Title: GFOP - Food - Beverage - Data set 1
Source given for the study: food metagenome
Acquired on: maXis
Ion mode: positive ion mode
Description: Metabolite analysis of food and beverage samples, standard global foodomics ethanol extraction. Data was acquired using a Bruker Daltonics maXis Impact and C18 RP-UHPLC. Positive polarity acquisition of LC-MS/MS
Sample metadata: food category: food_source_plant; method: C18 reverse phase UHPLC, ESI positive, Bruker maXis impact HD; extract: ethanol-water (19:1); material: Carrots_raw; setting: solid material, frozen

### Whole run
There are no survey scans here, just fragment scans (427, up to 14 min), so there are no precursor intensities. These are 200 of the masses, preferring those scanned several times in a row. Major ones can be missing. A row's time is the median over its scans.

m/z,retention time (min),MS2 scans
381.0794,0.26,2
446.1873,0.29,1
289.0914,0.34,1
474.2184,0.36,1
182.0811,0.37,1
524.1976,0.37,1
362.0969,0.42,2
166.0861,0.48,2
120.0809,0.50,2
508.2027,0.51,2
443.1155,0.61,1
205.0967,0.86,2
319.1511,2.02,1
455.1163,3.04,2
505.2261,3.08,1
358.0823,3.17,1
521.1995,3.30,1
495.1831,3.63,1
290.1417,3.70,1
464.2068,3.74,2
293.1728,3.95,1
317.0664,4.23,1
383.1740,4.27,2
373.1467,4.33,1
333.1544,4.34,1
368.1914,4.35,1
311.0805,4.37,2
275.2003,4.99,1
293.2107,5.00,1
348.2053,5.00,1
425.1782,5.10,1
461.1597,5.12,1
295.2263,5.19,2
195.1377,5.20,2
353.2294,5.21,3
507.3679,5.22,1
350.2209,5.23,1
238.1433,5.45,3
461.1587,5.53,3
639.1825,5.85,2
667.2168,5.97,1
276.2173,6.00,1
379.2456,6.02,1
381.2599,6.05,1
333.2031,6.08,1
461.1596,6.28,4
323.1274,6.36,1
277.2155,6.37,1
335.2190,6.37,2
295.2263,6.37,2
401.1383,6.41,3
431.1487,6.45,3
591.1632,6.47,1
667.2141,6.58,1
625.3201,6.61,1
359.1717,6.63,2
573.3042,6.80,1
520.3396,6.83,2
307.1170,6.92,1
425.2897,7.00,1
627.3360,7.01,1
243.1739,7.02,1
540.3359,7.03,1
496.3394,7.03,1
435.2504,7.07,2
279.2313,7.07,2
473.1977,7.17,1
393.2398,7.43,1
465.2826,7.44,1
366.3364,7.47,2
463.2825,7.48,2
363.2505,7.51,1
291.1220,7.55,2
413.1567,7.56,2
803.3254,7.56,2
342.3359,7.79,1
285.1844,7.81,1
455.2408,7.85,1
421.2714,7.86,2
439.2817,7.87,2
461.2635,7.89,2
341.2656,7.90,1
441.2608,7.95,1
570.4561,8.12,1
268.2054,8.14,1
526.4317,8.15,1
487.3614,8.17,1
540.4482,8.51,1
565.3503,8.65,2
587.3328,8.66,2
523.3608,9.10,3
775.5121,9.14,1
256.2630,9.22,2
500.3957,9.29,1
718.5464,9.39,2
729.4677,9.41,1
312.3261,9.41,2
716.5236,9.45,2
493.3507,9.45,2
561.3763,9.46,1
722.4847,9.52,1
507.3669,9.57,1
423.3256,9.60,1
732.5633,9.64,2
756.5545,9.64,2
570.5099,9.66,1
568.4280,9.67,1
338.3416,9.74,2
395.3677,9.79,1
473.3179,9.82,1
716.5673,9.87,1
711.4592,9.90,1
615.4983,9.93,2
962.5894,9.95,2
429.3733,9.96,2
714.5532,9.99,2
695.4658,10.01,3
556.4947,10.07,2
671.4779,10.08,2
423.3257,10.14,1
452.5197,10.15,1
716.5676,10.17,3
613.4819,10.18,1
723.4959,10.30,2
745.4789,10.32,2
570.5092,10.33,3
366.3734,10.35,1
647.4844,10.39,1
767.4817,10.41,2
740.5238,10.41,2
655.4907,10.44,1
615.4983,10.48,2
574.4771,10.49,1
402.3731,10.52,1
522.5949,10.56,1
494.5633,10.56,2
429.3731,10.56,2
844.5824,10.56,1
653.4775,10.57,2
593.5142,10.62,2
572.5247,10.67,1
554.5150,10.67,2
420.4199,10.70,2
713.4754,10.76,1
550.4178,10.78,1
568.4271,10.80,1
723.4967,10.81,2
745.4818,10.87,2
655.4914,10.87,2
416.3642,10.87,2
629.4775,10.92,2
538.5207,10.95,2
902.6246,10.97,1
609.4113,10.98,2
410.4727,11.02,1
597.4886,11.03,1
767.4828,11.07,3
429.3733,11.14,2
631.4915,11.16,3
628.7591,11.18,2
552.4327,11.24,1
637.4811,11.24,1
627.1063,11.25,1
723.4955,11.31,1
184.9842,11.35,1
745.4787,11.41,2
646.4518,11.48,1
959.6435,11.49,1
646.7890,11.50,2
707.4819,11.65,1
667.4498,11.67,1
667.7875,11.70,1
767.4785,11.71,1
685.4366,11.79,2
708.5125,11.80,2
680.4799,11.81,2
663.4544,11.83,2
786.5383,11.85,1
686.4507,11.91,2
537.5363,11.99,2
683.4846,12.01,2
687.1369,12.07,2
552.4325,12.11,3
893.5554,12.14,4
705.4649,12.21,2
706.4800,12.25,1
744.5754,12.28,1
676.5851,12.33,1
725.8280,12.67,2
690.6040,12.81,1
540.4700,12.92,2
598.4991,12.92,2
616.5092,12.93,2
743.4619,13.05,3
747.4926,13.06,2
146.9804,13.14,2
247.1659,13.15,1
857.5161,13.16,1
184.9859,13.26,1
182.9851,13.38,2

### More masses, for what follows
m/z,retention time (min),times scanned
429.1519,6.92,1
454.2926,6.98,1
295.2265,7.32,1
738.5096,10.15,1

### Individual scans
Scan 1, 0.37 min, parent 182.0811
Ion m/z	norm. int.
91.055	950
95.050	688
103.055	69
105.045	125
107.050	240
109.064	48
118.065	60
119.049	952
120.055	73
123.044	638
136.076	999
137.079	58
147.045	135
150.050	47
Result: C9H11NO3, seen as [M+H]+. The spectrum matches Tyrosine, c1(O)ccc(CC(N)C(=O)O)cc1 (MSI level 2).
Peak assignments:
- m/z 91.055 C7H7+ benzyl/tropylium
- m/z 95.050 C6H7O+ (piece *c1ccc(O)cc1)
- m/z 103.055 C8H7+
- m/z 107.050 C7H7O+ hydroxybenzyl
- m/z 109.064 C7H9O+ (piece *Cc1ccc(O)cc1)
- m/z 118.065 C8H8N+
- m/z 119.049 C8H7O+
- m/z 123.044 C7H7O2+
- m/z 136.076 C8H10NO+ tyrosine immonium
- m/z 147.045 C9H7O2+

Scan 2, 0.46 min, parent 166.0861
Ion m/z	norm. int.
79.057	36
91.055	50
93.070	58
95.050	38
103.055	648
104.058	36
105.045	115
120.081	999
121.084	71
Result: Phenylalanine, C9H11NO2, [M+H]+, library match (level 2). SMILES NC(Cc1ccccc1)C(=O)O.
Peak assignments:
- m/z 91.055 C7H7+ benzyl/tropylium
- m/z 93.070 C7H9+ (piece *Cc1ccccc1)
- m/z 95.050 C6H7O+
- m/z 103.055 C8H7+
- m/z 120.081 C8H10N+ phenylalanine immonium

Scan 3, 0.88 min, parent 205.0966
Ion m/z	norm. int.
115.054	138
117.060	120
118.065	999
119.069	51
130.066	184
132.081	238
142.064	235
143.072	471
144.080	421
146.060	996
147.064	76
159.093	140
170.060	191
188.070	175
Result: [M+H]+ of Tryptophan (C11H12N2O2); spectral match. NC(Cc1c[nH]c2ccccc12)C(=O)O.
Peak assignments:
- m/z 115.054 C9H7+
- m/z 118.065 C8H8N+ (piece *c1c[nH]c2ccccc12)
- m/z 130.066 C9H8N+ indolylmethyl (quinolinium)
- m/z 132.081 C9H10N+ (piece *Cc1c[nH]c2ccccc12)
- m/z 143.072 C10H9N+•
- m/z 146.060 C9H8NO+
- m/z 159.093 C10H11N2+ tryptophan immonium
- m/z 170.060 C11H8NO+

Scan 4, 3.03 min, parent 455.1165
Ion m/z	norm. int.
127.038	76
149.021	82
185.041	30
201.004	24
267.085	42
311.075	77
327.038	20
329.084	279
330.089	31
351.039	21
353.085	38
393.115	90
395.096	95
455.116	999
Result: Likely Licoagroside B, Cc1occc(=O)c1OC1OC(COC(=O)CC(C)(O)CC(=O)O)C(O)C(O)C1O or a close isomer (C18H24O12, [M+Na]+).
Peak assignments:
- m/z 127.038 C6H7O3+
- m/z 149.021 C6H6NaO3+
- m/z 201.004 C7H5O7+
- m/z 267.085 C11H16NaO6+
- m/z 311.075 C12H16NaO8+
- m/z 329.084 C12H18NaO9+
- m/z 353.085 C14H18NaO9+
- m/z 395.096 C16H20NaO10+
- m/z 455.116 C18H24NaO12+ precursor

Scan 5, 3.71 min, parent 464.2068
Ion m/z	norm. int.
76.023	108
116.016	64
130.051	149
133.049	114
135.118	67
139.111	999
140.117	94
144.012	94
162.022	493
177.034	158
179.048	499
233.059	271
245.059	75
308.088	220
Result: Likely 4-hydroxynonenal glutathione, CCCCCC(O)C(CC=O)SCC(NC(=O)CCC(N)C(=O)O)C(=O)NCC(=O)O or a close isomer (C19H33N3O8S, [M+H]+). Class: Carboxylic acids and derivatives.
Peak assignments:
- m/z 76.023 C2H6NS+
- m/z 116.016 C4H6NOS+
- m/z 130.051 C5H8NO3+
- m/z 135.118 C10H15+
- m/z 144.012 C5H6NO2S+
- m/z 162.022 C5H8NO3S+

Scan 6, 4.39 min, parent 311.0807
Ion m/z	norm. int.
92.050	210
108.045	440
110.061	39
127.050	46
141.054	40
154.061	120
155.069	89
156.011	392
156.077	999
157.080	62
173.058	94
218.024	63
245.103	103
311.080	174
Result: [M+H]+ of C12H14N4O4S, probably Sulfadimethoxine, COc1cc(NS(=O)(=O)c2ccc(N)cc2)nc(OC)n1. Class: Benzene and substituted derivatives.
Peak assignments:
- m/z 92.050 C6H6N+ (piece *c1ccc(N)cc1)
- m/z 108.045 C6H6NO+
- m/z 127.050 C5H7N2O2+
- m/z 141.054 C7H9O3+
- m/z 154.061 C6H8N3O2+ (piece *Nc1cc(OC)nc(OC)n1)
- m/z 156.011 C6H6NO2S+ (piece *S(=O)(=O)c1ccc(N)cc1)
- m/z 156.077 C6H10N3O2+ (piece *Nc1cc(OC)nc(OC)n1)
- m/z 218.024 C6H8N3O4S+ (piece *S(=O)(=O)Nc1cc(OC)nc(OC)n1)
- m/z 311.080 C12H15N4O4S+ precursor
Ranked candidates for C12H14N4O4S [M+H]+:
- Sulfadimethoxine, COc1cc(NS(=O)(=O)c2ccc(N)cc2)nc(OC)n1, p=79%
- sulphamoprine, COc1cc(OC)nc(NS(=O)(=O)c2ccc(N)cc2)n1, p=9%
- Sulfadoxine, COc1ncnc(NS(=O)(=O)c2ccc(N)cc2)c1OC, p=5%
- not listed, p=7%

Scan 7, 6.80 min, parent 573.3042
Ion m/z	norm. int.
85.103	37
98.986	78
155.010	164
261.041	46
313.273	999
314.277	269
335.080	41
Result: Likely the lipid LPI 16:0 (C25H49O12P, [M+H]+).
Peak assignments:
- m/z 155.010 C3H8O5P+
- m/z 261.041 C13H9O6+
- m/z 313.273 C19H37O3+

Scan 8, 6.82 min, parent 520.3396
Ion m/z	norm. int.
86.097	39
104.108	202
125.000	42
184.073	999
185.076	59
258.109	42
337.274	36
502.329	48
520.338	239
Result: Lipid: LPC 18:2 (C26H50NO7P, [M+H]+).
Peak assignments:
- m/z 104.108 C5H14NO+
- m/z 125.000 C2H6O4P+
- m/z 184.073 C5H15NO4P+
- m/z 502.329 C26H49NO6P+
- m/z 520.338 C26H51NO7P+ precursor

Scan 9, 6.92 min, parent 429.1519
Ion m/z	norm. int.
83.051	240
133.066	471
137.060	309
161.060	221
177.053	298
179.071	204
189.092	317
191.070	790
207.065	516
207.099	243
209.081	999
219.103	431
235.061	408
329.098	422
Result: [M+Na]+ of C21H26O8; a weak lead is CC=C(C)C(=O)OC(c1cc(OC)c2c(c1)OCO2)C(C)OC(=O)C1(C)OC1C or something close to it.
Peak assignments:
- m/z 133.066 C9H9O+
- m/z 137.060 C8H9O2+
- m/z 161.060 C10H9O2+
- m/z 177.053 C8H10NaO3+
- m/z 179.071 C10H11O3+
- m/z 189.092 C12H13O2+
- m/z 209.081 C11H13O4+
- m/z 219.103 C13H15O3+
- m/z 235.061 C12H11O5+
Ranked candidates for C21H26O8 [M+Na]+:
- CC=C(C)C(=O)OC(c1cc(OC)c2c(c1)OCO2)C(C)OC(=O)C1(C)OC1C, p=19%
- COc1cc(C(OC(=O)C=C(C)C)C(C)OC(=O)C2(C)OC2C)cc2c1OCO2, p=14%
- not listed, p=67%

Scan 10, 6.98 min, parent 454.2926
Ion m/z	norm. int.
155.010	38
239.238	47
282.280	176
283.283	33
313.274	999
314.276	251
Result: Fragments are those of a lysophosphatidylethanolamine. Mass fits LPE 16:0, C21H44NO7P, as [M+H]+.
Peak assignments:
- m/z 239.238 C16H31O+
- m/z 282.280 C18H36NO+
- m/z 313.274 C19H37O3+

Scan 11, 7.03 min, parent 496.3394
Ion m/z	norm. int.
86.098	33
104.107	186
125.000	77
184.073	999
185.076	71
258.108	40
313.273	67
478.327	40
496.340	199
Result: Fragments are those of a lysophosphatidylcholine. Mass fits LPC 16:0, C24H50NO7P, as [M+H]+.
Peak assignments:
- m/z 104.107 C5H14NO+
- m/z 125.000 C2H6O4P+
- m/z 184.073 C5H15NO4P+
- m/z 496.340 C24H51NO7P+ precursor

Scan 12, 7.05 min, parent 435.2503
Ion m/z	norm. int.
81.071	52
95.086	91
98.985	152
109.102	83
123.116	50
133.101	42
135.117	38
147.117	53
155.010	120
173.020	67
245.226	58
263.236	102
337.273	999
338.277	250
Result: A weak lead: LPA 18:2, C21H39O7P, [M+H]+.
Peak assignments:
- m/z 95.086 C7H11+
- m/z 98.985 H4O4P+
- m/z 109.102 C8H13+
- m/z 123.116 C9H15+
- m/z 133.101 C10H13+
- m/z 147.117 C11H15+
- m/z 155.010 C3H8O5P+
- m/z 337.273 C21H37O3+

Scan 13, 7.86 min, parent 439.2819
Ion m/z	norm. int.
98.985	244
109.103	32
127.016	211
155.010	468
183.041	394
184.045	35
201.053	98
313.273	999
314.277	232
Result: [M+H]+ of C21H43O7P; a weak lead is CCCCCCCCCCCCCCCC(=O)OCC(O)COP(=O)(O)OCC or something close to it.
Peak assignments:
- m/z 98.985 H4O4P+
- m/z 127.016 C2H8O4P+
- m/z 155.010 C3H8O5P+
- m/z 183.041 C5H12O5P+
- m/z 201.053 C5H14O6P+
- m/z 313.273 C19H37O3+

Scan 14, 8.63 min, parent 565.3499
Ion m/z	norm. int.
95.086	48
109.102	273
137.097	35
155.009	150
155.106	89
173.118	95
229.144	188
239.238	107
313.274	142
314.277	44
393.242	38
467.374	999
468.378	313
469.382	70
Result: Likely the lipid PA 25:1;O (C28H53O9P, [M+H]+).
Peak assignments:
- m/z 95.086 C7H11+
- m/z 109.102 C8H13+
- m/z 155.106 C9H15O2+
- m/z 173.118 C9H17O3+
- m/z 229.144 C12H21O4+
- m/z 239.238 C16H31O+
- m/z 313.274 C19H37O3+
- m/z 467.374 C28H51O5+

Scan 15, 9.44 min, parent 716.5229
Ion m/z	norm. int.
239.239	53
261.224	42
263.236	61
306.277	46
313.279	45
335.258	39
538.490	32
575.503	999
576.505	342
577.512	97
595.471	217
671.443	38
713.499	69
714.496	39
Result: PE 34:2, C39H74NO8P, [M+H]+; phosphatidylethanolamine by its class-specific fragments.
Peak assignments:
- m/z 575.503 C37H67O4+
- m/z 595.471 C32H68O7P+

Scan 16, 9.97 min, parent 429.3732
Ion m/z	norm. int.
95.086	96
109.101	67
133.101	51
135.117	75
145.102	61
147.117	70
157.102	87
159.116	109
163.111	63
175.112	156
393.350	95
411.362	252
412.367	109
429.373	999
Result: [M+H]+ of C29H48O2; a weak lead is CCC(CCC(C)C1CCC2C3C(=O)C=C4CC(O)CCC4(C)C3CCC12C)C(C)C or something close to it.
Peak assignments:
- m/z 95.086 C7H11+
- m/z 109.101 C8H13+
- m/z 133.101 C10H13+
- m/z 135.117 C10H15+
- m/z 145.102 C11H13+
- m/z 147.117 C11H15+
- m/z 157.102 C12H13+
- m/z 163.111 C11H15O+
- m/z 175.112 C12H15O+
- m/z 411.362 C29H47O+
- m/z 429.373 C29H49O2+ precursor
Ranked candidates for C29H48O2 [M+H]+:
- CCC(CCC(C)C1CCC2C3C(=O)C=C4CC(O)CCC4(C)C3CCC12C)C(C)C, p=24%
- 6alpha-hydroxystigmast-4-en-3-one, CCC(CCC(C)C1CCC2C3CC(O)C4=CC(=O)CCC4(C)C3CCC12C)C(C)C, p=10%
- CCC(CCC(C)C1CCC2C3C(C=O)=C4CC(O)CCC4(C)C3CCC12C)C(C)C, p=5%
- not listed, p=61%

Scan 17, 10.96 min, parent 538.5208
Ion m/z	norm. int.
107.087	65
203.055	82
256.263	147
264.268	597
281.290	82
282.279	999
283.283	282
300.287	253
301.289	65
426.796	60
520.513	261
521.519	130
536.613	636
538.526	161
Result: Level 3: Cer 18:1;O2/16:0 | C34H67NO3 | [M+H]+.
Peak assignments:
- m/z 256.263 C16H34NO+
- m/z 282.279 C18H36NO+
- m/z 538.526 C34H68NO3+ precursor

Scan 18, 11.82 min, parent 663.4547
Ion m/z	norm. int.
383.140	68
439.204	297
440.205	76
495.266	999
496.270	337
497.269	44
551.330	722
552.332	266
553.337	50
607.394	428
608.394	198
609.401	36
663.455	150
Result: Level 2: Tris(2,4-di-tert-butylphenyl)phosphate | C42H63O4P | [M+H]+ | CC(C)(C)c1ccc(OP(=O)(Oc2ccc(C(C)(C)C)cc2C(C)(C)C)Oc2ccc(C(C)(C)C)cc2C(C)(C)C)c(C(C)(C)C)c1.
Peak assignments:
- m/z 383.140 C22H24O4P+
- m/z 439.204 C26H32O4P+
- m/z 495.266 C30H40O4P+
- m/z 551.330 C34H48O4P+
- m/z 607.394 C38H56O4P+
- m/z 663.455 C42H64O4P+ precursor

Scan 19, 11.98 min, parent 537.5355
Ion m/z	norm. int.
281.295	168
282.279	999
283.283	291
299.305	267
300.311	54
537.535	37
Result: [M+H]+ of C34H68N2O2; a weak lead is N-[2-(hexadecanoylamino)ethyl]hexadecanamide, CCCCCCCCCCCCCCCC(=O)NCCNC(=O)CCCCCCCCCCCCCCC or something close to it. This scan alone may not settle the call.
Peak assignments:
- m/z 281.295 C18H37N2+
- m/z 282.279 C18H36NO+
- m/z 537.535 C34H69N2O2+ precursor

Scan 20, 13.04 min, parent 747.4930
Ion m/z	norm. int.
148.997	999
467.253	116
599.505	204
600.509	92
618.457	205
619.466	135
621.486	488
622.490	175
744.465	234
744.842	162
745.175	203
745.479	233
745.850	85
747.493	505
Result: CCCCCC=CCC=CCCCCCCCC(=O)OCC(COP(=O)(O)OCC)OC(=O)CCCCCCCC=CCC=CCCCCC or a close isomer (C41H73O8P, [M+Na]+).
Peak assignments:
- m/z 148.997 C2H7NaO4P+
- m/z 467.253 C23H41NaO6P+
- m/z 747.493 C41H73NaO8P+ precursor
Ranked candidates for C41H73O8P [M+Na]+:
- CCCCCC=CCC=CCCCCCCCC(=O)OCC(COP(=O)(O)OCC)OC(=O)CCCCCCCC=CCC=CCCCCC, p=21%
- CCCCCC=CCC=CCC=CCC=CCCCC(=O)OC(COC(=O)CCCCCCCCCCCCCCC)COP(=O)(O)OCC, p=9%
- CCCCC=CCC=CCCCCCCCC(=O)OCC(COP(=O)(O)OCC)OC(=O)CCCCCCCC=CCC=CCCCCCC, p=3%
- not listed, p=67%

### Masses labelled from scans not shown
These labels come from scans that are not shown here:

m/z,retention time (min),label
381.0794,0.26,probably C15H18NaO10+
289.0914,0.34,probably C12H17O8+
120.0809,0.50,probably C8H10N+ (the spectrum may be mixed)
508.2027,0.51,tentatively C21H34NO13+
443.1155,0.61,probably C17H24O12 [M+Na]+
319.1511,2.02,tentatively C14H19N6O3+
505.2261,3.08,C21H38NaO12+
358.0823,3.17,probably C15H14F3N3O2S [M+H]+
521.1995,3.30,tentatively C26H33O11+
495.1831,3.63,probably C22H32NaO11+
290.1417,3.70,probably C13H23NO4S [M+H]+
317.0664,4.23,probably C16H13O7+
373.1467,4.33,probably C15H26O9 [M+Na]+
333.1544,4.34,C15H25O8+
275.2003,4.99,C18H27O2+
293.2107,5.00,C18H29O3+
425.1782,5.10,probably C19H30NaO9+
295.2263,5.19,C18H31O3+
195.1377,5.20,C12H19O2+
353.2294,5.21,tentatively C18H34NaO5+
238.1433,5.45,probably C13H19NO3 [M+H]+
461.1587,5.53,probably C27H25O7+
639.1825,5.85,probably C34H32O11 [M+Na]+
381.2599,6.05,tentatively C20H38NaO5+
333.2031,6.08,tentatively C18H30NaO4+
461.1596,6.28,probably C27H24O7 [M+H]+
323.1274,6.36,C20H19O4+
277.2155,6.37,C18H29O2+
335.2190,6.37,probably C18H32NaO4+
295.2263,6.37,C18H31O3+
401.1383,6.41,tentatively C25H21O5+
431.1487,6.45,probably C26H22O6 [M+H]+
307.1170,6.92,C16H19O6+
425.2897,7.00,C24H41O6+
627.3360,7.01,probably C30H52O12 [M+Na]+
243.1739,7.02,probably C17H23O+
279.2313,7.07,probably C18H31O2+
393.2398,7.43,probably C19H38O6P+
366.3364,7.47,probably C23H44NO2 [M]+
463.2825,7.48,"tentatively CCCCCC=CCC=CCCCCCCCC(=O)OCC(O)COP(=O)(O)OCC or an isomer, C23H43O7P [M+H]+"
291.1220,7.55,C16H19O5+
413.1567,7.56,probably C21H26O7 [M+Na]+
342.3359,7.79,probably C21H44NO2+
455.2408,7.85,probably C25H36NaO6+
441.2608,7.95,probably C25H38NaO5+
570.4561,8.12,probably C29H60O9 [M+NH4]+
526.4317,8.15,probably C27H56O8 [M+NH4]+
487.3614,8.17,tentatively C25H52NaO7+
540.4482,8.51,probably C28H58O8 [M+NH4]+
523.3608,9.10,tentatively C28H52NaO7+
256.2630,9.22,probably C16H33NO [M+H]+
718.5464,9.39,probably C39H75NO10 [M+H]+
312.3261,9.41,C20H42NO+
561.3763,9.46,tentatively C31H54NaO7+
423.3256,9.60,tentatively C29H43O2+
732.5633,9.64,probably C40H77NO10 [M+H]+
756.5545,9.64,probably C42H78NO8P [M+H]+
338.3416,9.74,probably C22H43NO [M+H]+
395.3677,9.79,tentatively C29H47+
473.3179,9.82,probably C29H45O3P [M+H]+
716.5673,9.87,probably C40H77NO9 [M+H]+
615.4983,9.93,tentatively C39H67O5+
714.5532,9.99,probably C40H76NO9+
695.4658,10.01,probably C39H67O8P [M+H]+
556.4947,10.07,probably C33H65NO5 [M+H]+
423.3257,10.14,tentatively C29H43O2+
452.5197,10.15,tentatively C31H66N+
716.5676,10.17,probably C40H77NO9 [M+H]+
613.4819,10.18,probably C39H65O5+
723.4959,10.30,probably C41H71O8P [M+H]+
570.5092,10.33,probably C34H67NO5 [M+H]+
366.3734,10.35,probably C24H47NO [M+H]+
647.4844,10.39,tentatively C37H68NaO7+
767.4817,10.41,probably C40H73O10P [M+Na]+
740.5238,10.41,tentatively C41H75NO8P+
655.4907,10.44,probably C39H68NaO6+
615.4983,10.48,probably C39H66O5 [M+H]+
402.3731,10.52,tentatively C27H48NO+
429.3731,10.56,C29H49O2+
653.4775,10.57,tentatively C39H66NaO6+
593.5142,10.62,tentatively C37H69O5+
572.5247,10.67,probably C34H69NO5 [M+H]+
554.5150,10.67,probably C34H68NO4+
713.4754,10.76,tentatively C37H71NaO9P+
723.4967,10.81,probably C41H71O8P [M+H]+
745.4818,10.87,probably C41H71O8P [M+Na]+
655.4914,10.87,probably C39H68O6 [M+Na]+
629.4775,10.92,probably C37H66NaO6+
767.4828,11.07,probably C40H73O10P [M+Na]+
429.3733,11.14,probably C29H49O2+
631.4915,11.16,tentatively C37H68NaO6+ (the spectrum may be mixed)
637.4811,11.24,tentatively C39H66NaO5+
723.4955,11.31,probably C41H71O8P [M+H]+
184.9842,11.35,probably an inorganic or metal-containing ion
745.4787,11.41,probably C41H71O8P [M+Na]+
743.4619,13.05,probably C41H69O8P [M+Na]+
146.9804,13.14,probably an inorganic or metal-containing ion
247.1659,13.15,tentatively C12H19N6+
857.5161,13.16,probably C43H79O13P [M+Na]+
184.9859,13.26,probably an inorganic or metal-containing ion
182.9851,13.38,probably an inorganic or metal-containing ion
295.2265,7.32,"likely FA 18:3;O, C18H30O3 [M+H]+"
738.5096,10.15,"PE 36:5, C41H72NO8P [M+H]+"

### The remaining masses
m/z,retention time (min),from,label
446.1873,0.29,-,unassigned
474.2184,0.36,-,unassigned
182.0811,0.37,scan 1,"putatively Tyrosine, C9H11NO3 [M+H]+"
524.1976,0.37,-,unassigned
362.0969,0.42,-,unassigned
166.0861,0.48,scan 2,"putatively Phenylalanine, C9H11NO2 [M+H]+"
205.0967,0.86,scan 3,"putatively Tryptophan, C11H12N2O2 [M+H]+"
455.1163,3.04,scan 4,"likely Licoagroside B or an isomer, C18H24O12 [M+Na]+"
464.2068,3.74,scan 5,"likely 4-hydroxynonenal glutathione or an isomer, C19H33N3O8S [M+H]+"
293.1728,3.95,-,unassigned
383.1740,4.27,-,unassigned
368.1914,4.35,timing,probably [M+NH4]+ of the molecule that gives 373.1467 (C15H26O9)
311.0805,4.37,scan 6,"likely Sulfadimethoxine, C12H14N4O4S [M+H]+, often an added standard"
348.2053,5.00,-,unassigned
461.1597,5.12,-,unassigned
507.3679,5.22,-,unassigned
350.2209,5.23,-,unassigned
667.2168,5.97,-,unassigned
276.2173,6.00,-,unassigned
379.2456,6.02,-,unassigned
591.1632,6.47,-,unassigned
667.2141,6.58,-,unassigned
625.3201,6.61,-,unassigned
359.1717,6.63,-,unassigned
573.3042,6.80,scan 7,"likely LPI 16:0, C25H49O12P [M+H]+"
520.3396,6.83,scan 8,"LPC 18:2, C26H50NO7P [M+H]+"
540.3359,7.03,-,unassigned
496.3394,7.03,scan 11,"LPC 16:0, C24H50NO7P [M+H]+"
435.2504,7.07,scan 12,"tentatively LPA 18:2, C21H39O7P [M+H]+"
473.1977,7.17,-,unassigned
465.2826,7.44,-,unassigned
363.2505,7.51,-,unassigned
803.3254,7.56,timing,probably [2M+Na]+ of the molecule that gives 413.1567 (C21H26O7)
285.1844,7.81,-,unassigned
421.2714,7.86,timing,probably [M+H-H2O]+ of the molecule that gives 439.2817 (tentatively CCCCCCCCCCCCCCCC(=O)OCC(O)COP(=O)(O)OCC or an isomer)
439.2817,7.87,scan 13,"tentatively CCCCCCCCCCCCCCCC(=O)OCC(O)COP(=O)(O)OCC or an isomer, C21H43O7P [M+H]+"
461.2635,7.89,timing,probably [M+Na]+ of the molecule that gives 439.2817 (tentatively CCCCCCCCCCCCCCCC(=O)OCC(O)COP(=O)(O)OCC or an isomer)
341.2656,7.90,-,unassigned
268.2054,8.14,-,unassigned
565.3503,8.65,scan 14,"likely PA 25:1;O, C28H53O9P [M+H]+"
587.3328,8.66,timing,probably [M+Na]+ of the molecule that gives 565.3503 (likely PA 25:1;O)
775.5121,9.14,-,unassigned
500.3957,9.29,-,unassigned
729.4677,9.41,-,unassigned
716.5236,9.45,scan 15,"PE 34:2, C39H74NO8P [M+H]+"
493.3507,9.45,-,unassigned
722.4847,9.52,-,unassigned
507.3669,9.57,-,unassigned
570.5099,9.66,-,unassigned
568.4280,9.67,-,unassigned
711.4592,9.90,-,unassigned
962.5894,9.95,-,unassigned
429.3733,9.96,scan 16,"tentatively CCC(CCC(C)C1CCC2C3C(=O)C=C4CC(O)CCC4(C)C3CCC12C)C(C)C or an isomer, C29H48O2 [M+H]+"
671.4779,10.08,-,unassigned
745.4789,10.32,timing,probably [M+Na]+ of the molecule that gives 723.4959 (C41H71O8P)
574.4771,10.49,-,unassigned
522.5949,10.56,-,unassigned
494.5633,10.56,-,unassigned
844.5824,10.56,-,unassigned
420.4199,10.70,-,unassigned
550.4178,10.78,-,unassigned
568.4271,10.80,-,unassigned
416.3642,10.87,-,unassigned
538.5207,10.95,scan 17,"Cer 18:1;O2/16:0, C34H67NO3 [M+H]+"
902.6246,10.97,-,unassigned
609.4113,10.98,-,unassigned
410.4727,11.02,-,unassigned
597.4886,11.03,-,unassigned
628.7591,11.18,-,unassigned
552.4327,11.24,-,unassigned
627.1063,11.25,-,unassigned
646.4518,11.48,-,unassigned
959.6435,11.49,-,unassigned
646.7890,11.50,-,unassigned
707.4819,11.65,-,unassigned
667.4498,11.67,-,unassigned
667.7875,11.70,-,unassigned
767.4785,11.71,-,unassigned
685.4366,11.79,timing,"probably [M+Na]+ of the molecule that gives 663.4544 (putatively Tris(2,4-di-tert-butylphenyl)phosphate), usually a lab contaminant"
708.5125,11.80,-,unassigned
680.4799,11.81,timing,"probably [M+NH4]+ of the molecule that gives 663.4544 (putatively Tris(2,4-di-tert-butylphenyl)phosphate), usually a lab contaminant"
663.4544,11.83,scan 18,"putatively Tris(2,4-di-tert-butylphenyl)phosphate, C42H63O4P [M+H]+, usually a lab contaminant"
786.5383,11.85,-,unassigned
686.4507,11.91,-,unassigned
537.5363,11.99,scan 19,"tentatively N-[2-(hexadecanoylamino)ethyl]hexadecanamide or an isomer, C34H68N2O2 [M+H]+, usually a lab contaminant"
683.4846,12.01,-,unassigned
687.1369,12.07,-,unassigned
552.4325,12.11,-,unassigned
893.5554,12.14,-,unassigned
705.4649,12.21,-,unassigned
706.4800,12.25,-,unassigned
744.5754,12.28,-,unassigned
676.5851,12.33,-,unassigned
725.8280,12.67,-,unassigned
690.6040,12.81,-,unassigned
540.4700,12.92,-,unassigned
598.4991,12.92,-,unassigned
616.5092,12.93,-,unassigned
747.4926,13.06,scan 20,"CCCCCC=CCC=CCCCCCCCC(=O)OCC(COP(=O)(O)OCC)OC(=O)CCCCCCCC=CCC=CCCCCC or an isomer, C41H73O8P [M+Na]+"
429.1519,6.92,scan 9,"tentatively CC=C(C)C(=O)OC(c1cc(OC)c2c(c1)OCO2)C(C)OC(=O)C1(C)OC1C or an isomer, C21H26O8 [M+Na]+"
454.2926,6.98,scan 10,"LPE 16:0, C21H44NO7P [M+H]+"

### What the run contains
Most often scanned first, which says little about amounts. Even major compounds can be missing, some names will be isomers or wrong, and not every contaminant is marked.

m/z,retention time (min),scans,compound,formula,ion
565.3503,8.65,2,likely PA 25:1;O,C28H53O9P,[M+H]+
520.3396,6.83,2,LPC 18:2,C26H50NO7P,[M+H]+
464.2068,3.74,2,likely 4-hydroxynonenal glutathione or an isomer,C19H33N3O8S,[M+H]+
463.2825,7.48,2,tentatively CCCCCC=CCC=CCCCCCCCC(=O)OCC(O)COP(=O)(O)OCC or an isomer,C23H43O7P,[M+H]+
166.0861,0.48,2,putatively Phenylalanine,C9H11NO2,[M+H]+
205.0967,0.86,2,putatively Tryptophan,C11H12N2O2,[M+H]+
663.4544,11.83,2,"putatively Tris(2,4-di-tert-butylphenyl)phosphate, usually a lab contaminant",C42H63O4P,[M+H]+
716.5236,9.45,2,PE 34:2,C39H74NO8P,[M+H]+
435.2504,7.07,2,tentatively LPA 18:2,C21H39O7P,[M+H]+
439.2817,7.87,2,tentatively CCCCCCCCCCCCCCCC(=O)OCC(O)COP(=O)(O)OCC or an isomer,C21H43O7P,[M+H]+
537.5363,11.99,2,"tentatively N-[2-(hexadecanoylamino)ethyl]hexadecanamide or an isomer, usually a lab contaminant",C34H68N2O2,[M+H]+
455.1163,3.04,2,likely Licoagroside B or an isomer,C18H24O12,[M+Na]+
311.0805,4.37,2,"likely Sulfadimethoxine, often an added standard",C12H14N4O4S,[M+H]+
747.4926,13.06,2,CCCCCC=CCC=CCCCCCCCC(=O)OCC(COP(=O)(O)OCC)OC(=O)CCCCCCCC=CCC=CCCCCC or an isomer,C41H73O8P,[M+Na]+
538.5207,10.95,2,Cer 18:1;O2/16:0,C34H67NO3,[M+H]+
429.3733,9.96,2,tentatively CCC(CCC(C)C1CCC2C3C(=O)C=C4CC(O)CCC4(C)C3CCC12C)C(C)C or an isomer,C29H48O2,[M+H]+
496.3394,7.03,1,LPC 16:0,C24H50NO7P,[M+H]+
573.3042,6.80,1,likely LPI 16:0,C25H49O12P,[M+H]+
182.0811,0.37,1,putatively Tyrosine,C9H11NO3,[M+H]+
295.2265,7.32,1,likely FA 18:3;O,C18H30O3,[M+H]+
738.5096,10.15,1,PE 36:5,C41H72NO8P,[M+H]+
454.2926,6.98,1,LPE 16:0,C21H44NO7P,[M+H]+
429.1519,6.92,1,tentatively CC=C(C)C(=O)OC(c1cc(OC)c2c(c1)OCO2)C(C)OC(=O)C1(C)OC1C or an isomer,C21H26O8,[M+Na]+